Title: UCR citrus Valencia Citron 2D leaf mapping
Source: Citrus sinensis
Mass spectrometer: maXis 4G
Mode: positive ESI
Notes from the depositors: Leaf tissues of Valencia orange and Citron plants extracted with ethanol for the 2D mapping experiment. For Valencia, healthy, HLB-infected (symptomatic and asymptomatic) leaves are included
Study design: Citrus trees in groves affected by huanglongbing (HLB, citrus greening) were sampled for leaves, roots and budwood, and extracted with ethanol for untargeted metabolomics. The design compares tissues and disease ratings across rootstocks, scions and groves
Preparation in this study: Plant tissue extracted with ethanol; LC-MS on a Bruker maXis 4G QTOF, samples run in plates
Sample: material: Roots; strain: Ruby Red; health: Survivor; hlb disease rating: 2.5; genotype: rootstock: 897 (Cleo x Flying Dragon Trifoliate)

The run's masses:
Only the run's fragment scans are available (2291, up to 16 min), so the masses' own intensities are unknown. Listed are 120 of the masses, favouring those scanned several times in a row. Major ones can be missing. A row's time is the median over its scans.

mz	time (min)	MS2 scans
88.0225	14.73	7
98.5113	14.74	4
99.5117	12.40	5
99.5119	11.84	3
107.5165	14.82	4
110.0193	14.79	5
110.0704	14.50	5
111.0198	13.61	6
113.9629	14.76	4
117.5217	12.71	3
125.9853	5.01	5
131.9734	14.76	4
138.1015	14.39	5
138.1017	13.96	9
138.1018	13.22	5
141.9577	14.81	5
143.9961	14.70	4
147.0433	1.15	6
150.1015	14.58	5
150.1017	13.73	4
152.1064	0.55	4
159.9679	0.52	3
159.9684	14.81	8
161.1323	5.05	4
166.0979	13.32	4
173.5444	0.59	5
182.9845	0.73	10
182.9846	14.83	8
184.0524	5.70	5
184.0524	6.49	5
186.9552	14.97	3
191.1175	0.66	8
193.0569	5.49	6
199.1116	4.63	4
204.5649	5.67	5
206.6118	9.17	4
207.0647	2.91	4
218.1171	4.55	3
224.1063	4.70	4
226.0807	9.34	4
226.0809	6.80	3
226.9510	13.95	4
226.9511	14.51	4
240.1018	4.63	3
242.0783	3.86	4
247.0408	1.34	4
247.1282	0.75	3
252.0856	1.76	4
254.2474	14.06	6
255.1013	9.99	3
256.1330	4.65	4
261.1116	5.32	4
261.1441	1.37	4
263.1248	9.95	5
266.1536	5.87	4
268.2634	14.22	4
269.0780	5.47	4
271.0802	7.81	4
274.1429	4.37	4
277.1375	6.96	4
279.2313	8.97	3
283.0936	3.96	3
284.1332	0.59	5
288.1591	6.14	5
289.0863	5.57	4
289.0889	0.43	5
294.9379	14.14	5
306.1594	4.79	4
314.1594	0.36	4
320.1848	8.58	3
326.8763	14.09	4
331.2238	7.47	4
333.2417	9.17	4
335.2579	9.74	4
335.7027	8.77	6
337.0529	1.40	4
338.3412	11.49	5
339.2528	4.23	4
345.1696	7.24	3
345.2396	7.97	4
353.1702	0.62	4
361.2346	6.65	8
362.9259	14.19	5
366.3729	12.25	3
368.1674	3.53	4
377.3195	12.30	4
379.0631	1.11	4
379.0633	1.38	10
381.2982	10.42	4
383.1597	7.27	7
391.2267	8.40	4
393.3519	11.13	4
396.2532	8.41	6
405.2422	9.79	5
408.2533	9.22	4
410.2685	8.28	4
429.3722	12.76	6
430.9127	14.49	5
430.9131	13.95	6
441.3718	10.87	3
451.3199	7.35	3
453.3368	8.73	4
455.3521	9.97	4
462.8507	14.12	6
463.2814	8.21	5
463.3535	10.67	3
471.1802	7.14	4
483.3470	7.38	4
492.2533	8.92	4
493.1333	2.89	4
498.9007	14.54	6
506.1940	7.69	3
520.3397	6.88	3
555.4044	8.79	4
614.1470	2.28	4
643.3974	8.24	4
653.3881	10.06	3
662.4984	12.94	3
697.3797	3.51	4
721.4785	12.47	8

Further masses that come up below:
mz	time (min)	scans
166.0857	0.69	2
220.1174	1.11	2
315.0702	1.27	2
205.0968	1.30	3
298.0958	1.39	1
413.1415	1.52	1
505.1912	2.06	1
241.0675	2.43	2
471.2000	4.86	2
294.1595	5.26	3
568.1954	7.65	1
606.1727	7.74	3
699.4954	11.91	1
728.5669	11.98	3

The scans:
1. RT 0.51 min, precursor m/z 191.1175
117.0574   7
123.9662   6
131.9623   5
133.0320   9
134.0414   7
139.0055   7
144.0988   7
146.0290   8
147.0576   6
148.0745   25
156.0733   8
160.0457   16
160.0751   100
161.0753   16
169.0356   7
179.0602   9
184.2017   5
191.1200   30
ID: Precursor loses CH5N to 160.0751. Ion C11H15N2O+, likely [M+H]+ of C11H14N2O; structure open. A better scan would help confirm this.
Possible structures for C11H14N2O [M+H]+ (probability): N-Methylserotonin, CNCCc1c[nH]c2ccc(O)cc12: 22%; Norpsilocin, CNCCc1c[nH]c2cccc(O)c12: 6%; alline, CN1CCC2(O)c3ccccc3NC12: 4%; not listed: 68%

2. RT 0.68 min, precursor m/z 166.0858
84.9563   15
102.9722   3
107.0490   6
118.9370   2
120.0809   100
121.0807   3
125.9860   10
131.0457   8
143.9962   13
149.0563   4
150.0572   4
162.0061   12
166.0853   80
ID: Precursor loses CH2O2 to 120.0809. [M+H]+ of C9H11NO2: Phenylalanine, NC(Cc1ccccc1)C(=O)O. A better scan would help confirm this.
Possible structures for C9H11NO2 [M+H]+ (probability): Phenylalanine, NC(Cc1ccccc1)C(=O)O: 92%; not listed: 8%

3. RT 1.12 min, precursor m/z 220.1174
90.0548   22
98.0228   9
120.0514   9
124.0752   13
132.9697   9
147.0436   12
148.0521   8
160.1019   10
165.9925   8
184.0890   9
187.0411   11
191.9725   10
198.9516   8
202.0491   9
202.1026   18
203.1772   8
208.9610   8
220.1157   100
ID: Tentatively pantothenic acid, CC(C)(CO)C(O)C(=O)NCCC(=O)O (C9H17NO5, [M+H]+).

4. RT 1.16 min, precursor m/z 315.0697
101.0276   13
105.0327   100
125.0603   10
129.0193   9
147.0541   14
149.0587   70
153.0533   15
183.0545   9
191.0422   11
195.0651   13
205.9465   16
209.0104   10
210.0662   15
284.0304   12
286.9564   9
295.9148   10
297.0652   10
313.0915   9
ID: Tentatively 2-benzoyloxy-3,4,5-trihydroxyhexanedioic acid, O=C(OC(C(=O)O)C(O)C(O)C(O)C(=O)O)c1ccccc1 (C13H14O9, [M+H]+). A better scan would help confirm this.
Possible structures for C13H14O9 [M+H]+ (probability): 2-benzoyloxy-3,4,5-trihydroxyhexanedioic acid, O=C(OC(C(=O)O)C(O)C(O)C(O)C(=O)O)c1ccccc1: 59%; not listed: 41%

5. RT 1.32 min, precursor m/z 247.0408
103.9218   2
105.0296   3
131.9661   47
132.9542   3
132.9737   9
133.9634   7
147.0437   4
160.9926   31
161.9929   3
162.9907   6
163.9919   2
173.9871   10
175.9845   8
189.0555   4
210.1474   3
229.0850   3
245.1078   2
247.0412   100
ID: [M+H]+ of C8H11ClN4OS, probably Thiamethoxam desnitro, CN1COCN(Cc2cnc(Cl)s2)C1=N. Class: Azoles.
Possible structures for C8H11ClN4OS [M+H]+ (probability): Thiamethoxam desnitro, CN1COCN(Cc2cnc(Cl)s2)C1=N: 83%; not listed: 17%

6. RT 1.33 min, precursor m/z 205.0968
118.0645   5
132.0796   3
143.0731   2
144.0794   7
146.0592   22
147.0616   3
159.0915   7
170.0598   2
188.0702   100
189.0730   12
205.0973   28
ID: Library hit: Tryptophan; C11H12N2O2; [M+H]+; NC(Cc1c[nH]c2ccccc12)C(=O)O. The isomer O=C(O)CNCc1c[nH]c2ccccc12 fits about as well.

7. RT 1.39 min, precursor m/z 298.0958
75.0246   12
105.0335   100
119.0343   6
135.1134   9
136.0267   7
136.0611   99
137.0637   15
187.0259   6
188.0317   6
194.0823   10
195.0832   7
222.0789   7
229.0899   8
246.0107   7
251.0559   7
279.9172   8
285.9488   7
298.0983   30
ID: Tentatively 5'-methylthioadenosine, CSCC1OC(n2cnc3c(N)ncnc32)C(O)C1O (C11H15N5O3S, [M+H]+).
Possible structures for C11H15N5O3S [M+H]+ (probability): 5'-methylthioadenosine, CSCC1OC(n2cnc3c(N)ncnc32)C(O)C1O: 57%; not listed: 43%

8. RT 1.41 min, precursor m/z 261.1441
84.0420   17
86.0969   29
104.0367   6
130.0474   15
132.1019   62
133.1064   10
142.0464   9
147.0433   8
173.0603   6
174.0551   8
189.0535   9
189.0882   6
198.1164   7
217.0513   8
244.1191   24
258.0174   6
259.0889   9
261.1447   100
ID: Precursor loses C5H7NO3 to 132.1019. Tentatively gamma-Glutamylleucine, CC(C)CC(NC(=O)CCC(N)C(=O)O)C(=O)O or a related isomer (C11H20N2O5, [M+H]+).

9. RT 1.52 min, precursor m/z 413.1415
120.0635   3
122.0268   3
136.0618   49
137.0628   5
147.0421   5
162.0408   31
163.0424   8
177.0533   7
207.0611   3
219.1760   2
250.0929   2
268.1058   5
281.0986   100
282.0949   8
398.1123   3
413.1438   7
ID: Precursor loses C5H8O4 to 281.0986. [M+H]+ of C15H20N6O8, probably N6-Threonylcarbamoyladenosine, CC(O)C(NC(=O)Nc1ncnc2c1ncn2C1OC(CO)C(O)C1O)C(=O)O. Class: Purine nucleosides.
Possible structures for C15H20N6O8 [M+H]+ (probability): N6-Threonylcarbamoyladenosine, CC(O)C(NC(=O)Nc1ncnc2c1ncn2C1OC(CO)C(O)C1O)C(=O)O: 72%; not listed: 28%

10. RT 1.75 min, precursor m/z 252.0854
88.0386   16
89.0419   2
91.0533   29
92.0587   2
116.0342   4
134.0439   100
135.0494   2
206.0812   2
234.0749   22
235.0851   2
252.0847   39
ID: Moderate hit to Phenylacetylaspartic acid, O=C(O)CC(NC(=O)Cc1ccccc1)C(=O)O; C12H13NO5 as [M+H]+. The formula is firmer than the structure.

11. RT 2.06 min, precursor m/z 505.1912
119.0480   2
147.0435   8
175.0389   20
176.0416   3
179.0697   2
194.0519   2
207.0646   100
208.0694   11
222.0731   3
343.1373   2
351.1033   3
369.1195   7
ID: Tentatively COc1cc(C=CC(=O)OCC2OC(OCC(O)C(C)(O)CO)C(O)C(O)C2O)cc(OC)c1O or a related isomer (C22H32O13, [M+H]+). Class: Fatty Acyls.
Possible structures for C22H32O13 [M+H]+ (probability): COc1cc(C=CC(=O)OCC2OC(OCC(O)C(C)(O)CO)C(O)C(O)C2O)cc(OC)c1O: 25%; COc1cc(C=CC(=O)OCC2OC(OCC(C)(O)C(O)CO)C(O)C(O)C2O)cc(OC)c1O: 10%; not listed: 65%

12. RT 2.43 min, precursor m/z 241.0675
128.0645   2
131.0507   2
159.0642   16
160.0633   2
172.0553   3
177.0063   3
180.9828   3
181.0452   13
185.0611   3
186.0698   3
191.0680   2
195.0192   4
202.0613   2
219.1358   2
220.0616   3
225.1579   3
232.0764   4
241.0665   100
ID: Precursor loses C2H4O2 to 181.0452. Tentatively triacetin, CC(=O)OCC(COC(C)=O)OC(C)=O (C9H14O6, [M+Na]+).

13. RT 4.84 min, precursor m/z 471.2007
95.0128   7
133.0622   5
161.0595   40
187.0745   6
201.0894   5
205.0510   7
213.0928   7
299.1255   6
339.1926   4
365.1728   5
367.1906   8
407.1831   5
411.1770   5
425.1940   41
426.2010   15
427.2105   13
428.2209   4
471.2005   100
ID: Tentative: Limonin (C26H30O8, [M+H]+), CC1(C)OC2CC(=O)OCC23C1CC(=O)C1(C)C3CCC2(C)C(c3ccoc3)OC(=O)C3OC321, or a close isomer.

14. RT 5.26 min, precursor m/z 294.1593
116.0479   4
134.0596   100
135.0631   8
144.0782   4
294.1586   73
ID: [M+H]+ of C18H19N3O, probably N-[2-(1H-indol-3-yl)ethyl]-2-(methylamino)benzamide, CNc1ccccc1C(=O)NCCc1c[nH]c2ccccc12.
Possible structures for C18H19N3O [M+H]+ (probability): N-[2-(1H-indol-3-yl)ethyl]-2-(methylamino)benzamide, CNc1ccccc1C(=O)NCCc1c[nH]c2ccccc12: 80%; not listed: 20%

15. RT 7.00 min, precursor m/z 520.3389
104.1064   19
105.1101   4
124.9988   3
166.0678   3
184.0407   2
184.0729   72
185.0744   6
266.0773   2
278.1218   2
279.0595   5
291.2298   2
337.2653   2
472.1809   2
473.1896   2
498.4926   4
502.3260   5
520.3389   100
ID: Level 3: LPC 18:2 | C26H50NO7P | [M+H]+. The chain is known only by its carbons and double bonds.

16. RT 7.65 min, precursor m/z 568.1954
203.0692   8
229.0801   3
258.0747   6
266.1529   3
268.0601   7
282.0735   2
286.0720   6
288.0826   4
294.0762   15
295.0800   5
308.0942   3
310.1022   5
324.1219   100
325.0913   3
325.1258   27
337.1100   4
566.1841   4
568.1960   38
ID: Tentatively Cn1c2c(OC3c4c(ccc5ccc(=O)oc45)OC(C)(C)C3O)cccc2c(=O)c2c(O)cc3c(c21)C=CC(C)(C)O3 (C33H29NO8, [M+H]+).
Possible structures for C33H29NO8 [M+H]+ (probability): Cn1c2c(OC3c4c(ccc5ccc(=O)oc45)OC(C)(C)C3O)cccc2c(=O)c2c(O)cc3c(c21)C=CC(C)(C)O3: 61%; not listed: 39%

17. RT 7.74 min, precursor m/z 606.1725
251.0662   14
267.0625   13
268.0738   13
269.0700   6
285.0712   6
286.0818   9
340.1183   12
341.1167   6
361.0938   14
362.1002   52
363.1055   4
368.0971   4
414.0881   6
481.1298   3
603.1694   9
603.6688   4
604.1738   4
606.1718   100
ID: Tentatively Cn1c2c(OC3c4c(ccc5ccc(=O)oc45)OC(C)(C)C3O)c(O)ccc2c(=O)c2c(O)cc3c(c21)C=CC(C)(C)O3 or a related isomer (C33H29NO9, [M+Na]+). Class: Quinolines and derivatives.
Possible structures for C33H29NO9 [M+Na]+ (probability): Cn1c2c(OC3c4c(ccc5ccc(=O)oc45)OC(C)(C)C3O)c(O)ccc2c(=O)c2c(O)cc3c(c21)C=CC(C)(C)O3: 18%; not listed: 82%

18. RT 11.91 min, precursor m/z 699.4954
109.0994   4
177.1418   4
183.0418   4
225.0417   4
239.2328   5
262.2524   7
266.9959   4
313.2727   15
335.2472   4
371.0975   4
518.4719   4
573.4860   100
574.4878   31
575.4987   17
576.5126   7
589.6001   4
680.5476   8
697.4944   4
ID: [M+H]+ of C39H71O8P; probably CCC=CCC=CCC=CCCCCCCCC(=O)OC(COC(=O)CCCCCCCCCCCCCCC)COP(=O)(O)OCC or a near isomer.
Possible structures for C39H71O8P [M+H]+ (probability): CCC=CCC=CCC=CCCCCCCCC(=O)OC(COC(=O)CCCCCCCCCCCCCCC)COP(=O)(O)OCC: 31%; CCCCC=CCC=CCCCCCCCC(=O)OC(COC(=O)CCCCCCCC=CCCCCCCC)COP(=O)(O)OCC: 14%; CCCC=CCC=CCCCCCCCC(=O)OC(COC(=O)CCCCCCCC=CCCCCCCCC)COP(=O)(O)OCC: 4%; CCC=CCC=CCC=CCCCCCCCCCC(=O)OC(COC(=O)CCCCCCCCCCCCC)COP(=O)(O)OCC: 4%; CCCCCC=CCC=CCCCCCCCC(=O)OC(COC(=O)CCCCCCCC=CCCCCCC)COP(=O)(O)OCC: 3%; not listed: 44%

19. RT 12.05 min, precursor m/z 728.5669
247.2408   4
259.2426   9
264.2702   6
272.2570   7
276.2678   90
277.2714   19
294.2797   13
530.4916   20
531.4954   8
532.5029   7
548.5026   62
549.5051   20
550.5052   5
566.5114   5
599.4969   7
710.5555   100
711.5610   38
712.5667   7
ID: [M+H]+ of HexCer 35:2;O3, C41H77NO9.

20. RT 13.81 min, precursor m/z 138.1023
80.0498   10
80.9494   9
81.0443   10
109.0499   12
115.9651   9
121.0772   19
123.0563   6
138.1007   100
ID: Ion C7H12N3+, likely [M+H]+ of C7H11N3; structure open.

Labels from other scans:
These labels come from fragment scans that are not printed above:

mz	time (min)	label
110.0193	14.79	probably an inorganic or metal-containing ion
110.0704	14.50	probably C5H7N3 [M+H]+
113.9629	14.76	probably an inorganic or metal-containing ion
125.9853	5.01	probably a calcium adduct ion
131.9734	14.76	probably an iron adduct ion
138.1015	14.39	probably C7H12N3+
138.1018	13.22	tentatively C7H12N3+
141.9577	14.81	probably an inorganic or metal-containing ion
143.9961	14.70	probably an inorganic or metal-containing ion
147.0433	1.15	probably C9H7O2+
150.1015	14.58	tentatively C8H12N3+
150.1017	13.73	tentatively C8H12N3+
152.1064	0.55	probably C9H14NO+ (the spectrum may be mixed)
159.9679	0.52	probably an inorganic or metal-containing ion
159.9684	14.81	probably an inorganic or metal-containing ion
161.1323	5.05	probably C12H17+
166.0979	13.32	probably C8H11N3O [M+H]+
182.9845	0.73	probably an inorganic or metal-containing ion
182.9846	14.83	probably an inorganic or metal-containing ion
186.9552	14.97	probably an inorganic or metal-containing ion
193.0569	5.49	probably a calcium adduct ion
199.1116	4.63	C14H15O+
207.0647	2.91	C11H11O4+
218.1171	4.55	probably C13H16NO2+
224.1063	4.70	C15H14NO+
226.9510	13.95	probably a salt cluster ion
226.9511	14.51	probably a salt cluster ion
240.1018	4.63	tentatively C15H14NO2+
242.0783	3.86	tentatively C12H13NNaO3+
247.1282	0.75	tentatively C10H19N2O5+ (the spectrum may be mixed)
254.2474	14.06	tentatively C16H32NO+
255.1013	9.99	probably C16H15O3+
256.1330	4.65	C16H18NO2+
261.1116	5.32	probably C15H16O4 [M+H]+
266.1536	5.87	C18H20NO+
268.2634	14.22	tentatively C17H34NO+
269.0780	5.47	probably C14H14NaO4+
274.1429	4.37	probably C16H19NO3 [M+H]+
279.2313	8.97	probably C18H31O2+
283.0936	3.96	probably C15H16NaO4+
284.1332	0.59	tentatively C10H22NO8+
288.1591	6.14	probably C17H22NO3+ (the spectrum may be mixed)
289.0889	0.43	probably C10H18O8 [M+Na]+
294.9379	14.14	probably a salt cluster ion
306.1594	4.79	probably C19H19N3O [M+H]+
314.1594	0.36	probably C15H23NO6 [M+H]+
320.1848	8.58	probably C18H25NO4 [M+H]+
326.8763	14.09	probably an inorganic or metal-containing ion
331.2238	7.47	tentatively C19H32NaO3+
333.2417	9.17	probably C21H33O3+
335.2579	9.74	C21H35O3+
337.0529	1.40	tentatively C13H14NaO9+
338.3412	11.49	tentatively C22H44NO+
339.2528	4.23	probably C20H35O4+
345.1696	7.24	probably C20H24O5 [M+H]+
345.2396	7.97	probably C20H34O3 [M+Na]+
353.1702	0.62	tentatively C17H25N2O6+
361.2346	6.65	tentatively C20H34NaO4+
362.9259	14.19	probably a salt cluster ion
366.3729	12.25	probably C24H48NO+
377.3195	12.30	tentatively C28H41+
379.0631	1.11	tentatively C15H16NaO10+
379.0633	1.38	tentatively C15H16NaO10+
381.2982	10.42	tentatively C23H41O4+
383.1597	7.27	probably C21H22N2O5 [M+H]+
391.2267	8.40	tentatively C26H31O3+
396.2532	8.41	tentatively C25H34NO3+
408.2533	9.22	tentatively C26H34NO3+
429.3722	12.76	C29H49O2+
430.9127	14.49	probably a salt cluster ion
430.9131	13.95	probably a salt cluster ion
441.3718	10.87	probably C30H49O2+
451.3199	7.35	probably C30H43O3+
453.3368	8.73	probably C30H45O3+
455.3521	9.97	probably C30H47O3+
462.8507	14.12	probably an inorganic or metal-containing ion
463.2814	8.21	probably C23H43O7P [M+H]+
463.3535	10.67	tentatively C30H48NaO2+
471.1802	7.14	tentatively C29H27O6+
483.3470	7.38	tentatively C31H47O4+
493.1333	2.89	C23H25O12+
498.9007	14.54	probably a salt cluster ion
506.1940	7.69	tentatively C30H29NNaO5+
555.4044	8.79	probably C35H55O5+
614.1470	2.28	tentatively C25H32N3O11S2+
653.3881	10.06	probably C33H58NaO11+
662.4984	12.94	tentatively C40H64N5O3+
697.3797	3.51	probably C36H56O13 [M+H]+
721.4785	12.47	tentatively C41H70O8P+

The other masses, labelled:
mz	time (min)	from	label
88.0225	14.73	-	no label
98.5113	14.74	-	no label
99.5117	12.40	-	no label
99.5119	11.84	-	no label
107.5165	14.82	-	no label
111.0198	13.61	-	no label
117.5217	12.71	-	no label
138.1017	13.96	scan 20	probably C7H11N3 [M+H]+
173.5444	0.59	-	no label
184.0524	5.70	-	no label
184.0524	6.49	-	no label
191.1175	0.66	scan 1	probably C11H14N2O [M+H]+
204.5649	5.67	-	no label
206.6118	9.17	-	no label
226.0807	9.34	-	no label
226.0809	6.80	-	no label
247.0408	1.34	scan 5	likely Thiamethoxam desnitro, C8H11ClN4OS [M+H]+
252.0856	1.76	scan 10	tentatively Phenylacetylaspartic acid or an isomer, C12H13NO5 [M+H]+
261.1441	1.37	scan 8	tentatively gamma-Glutamylleucine or an isomer, C11H20N2O5 [M+H]+
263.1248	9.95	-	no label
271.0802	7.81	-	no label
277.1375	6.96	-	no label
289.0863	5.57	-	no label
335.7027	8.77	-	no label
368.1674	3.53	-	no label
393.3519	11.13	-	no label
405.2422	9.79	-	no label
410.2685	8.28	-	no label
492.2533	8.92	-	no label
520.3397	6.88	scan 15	LPC 18:2, C26H50NO7P [M+H]+
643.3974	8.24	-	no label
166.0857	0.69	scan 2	likely Phenylalanine, C9H11NO2 [M+H]+
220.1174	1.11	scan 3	tentatively pantothenic acid, C9H17NO5 [M+H]+
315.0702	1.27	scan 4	tentatively 2-benzoyloxy-3,4,5-trihydroxyhexanedioic acid, C13H14O9 [M+H]+
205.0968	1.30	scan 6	putatively Tryptophan or an isomer, C11H12N2O2 [M+H]+
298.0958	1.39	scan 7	tentatively 5'-methylthioadenosine, C11H15N5O3S [M+H]+
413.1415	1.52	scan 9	likely N6-Threonylcarbamoyladenosine, C15H20N6O8 [M+H]+
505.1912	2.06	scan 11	tentatively COc1cc(C=CC(=O)OCC2OC(OCC(O)C(C)(O)CO)C(O)C(O)C2O)cc(OC)c1O or an isomer, C22H32O13 [M+H]+
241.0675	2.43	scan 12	tentatively triacetin, C9H14O6 [M+Na]+
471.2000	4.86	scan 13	tentatively Limonin or an isomer, C26H30O8 [M+H]+
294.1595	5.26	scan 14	likely N-[2-(1H-indol-3-yl)ethyl]-2-(methylamino)benzamide, C18H19N3O [M+H]+
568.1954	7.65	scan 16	tentatively Cn1c2c(OC3c4c(ccc5ccc(=O)oc45)OC(C)(C)C3O)cccc2c(=O)c2c(O)cc3c(c21)C=CC(C)(C)O3, C33H29NO8 [M+H]+
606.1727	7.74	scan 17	tentatively Cn1c2c(OC3c4c(ccc5ccc(=O)oc45)OC(C)(C)C3O)c(O)ccc2c(=O)c2c(O)cc3c(c21)C=CC(C)(C)O3 or an isomer, C33H29NO9 [M+Na]+
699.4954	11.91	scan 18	likely CCC=CCC=CCC=CCCCCCCCC(=O)OC(COC(=O)CCCCCCCCCCCCCCC)COP(=O)(O)OCC or an isomer, C39H71O8P [M+H]+
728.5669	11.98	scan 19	HexCer 35:2;O3, C41H77NO9 [M+H]+

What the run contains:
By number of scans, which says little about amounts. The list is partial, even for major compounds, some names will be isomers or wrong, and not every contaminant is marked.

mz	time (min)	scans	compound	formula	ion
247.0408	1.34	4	likely Thiamethoxam desnitro	C8H11ClN4OS	[M+H]+
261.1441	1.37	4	tentatively gamma-Glutamylleucine or an isomer	C11H20N2O5	[M+H]+
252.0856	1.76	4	tentatively Phenylacetylaspartic acid or an isomer	C12H13NO5	[M+H]+
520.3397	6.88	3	LPC 18:2	C26H50NO7P	[M+H]+
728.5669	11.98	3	HexCer 35:2;O3	C41H77NO9	[M+H]+
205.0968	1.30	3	putatively Tryptophan or an isomer	C11H12N2O2	[M+H]+
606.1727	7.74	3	tentatively Cn1c2c(OC3c4c(ccc5ccc(=O)oc45)OC(C)(C)C3O)c(O)ccc2c(=O)c2c(O)cc3c(c21)C=CC(C)(C)O3 or an isomer	C33H29NO9	[M+Na]+
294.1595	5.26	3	likely N-[2-(1H-indol-3-yl)ethyl]-2-(methylamino)benzamide	C18H19N3O	[M+H]+
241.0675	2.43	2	tentatively triacetin	C9H14O6	[M+Na]+
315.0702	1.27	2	tentatively 2-benzoyloxy-3,4,5-trihydroxyhexanedioic acid	C13H14O9	[M+H]+
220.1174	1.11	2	tentatively pantothenic acid	C9H17NO5	[M+H]+
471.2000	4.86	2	tentatively Limonin or an isomer	C26H30O8	[M+H]+
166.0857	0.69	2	likely Phenylalanine	C9H11NO2	[M+H]+
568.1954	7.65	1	tentatively Cn1c2c(OC3c4c(ccc5ccc(=O)oc45)OC(C)(C)C3O)cccc2c(=O)c2c(O)cc3c(c21)C=CC(C)(C)O3	C33H29NO8	[M+H]+
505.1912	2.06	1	tentatively COc1cc(C=CC(=O)OCC2OC(OCC(O)C(C)(O)CO)C(O)C(O)C2O)cc(OC)c1O or an isomer	C22H32O13	[M+H]+
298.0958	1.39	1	tentatively 5'-methylthioadenosine	C11H15N5O3S	[M+H]+
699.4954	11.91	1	likely CCC=CCC=CCC=CCCCCCCCC(=O)OC(COC(=O)CCCCCCCCCCCCCCC)COP(=O)(O)OCC or an isomer	C39H71O8P	[M+H]+
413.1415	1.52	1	likely N6-Threonylcarbamoyladenosine	C15H20N6O8	[M+H]+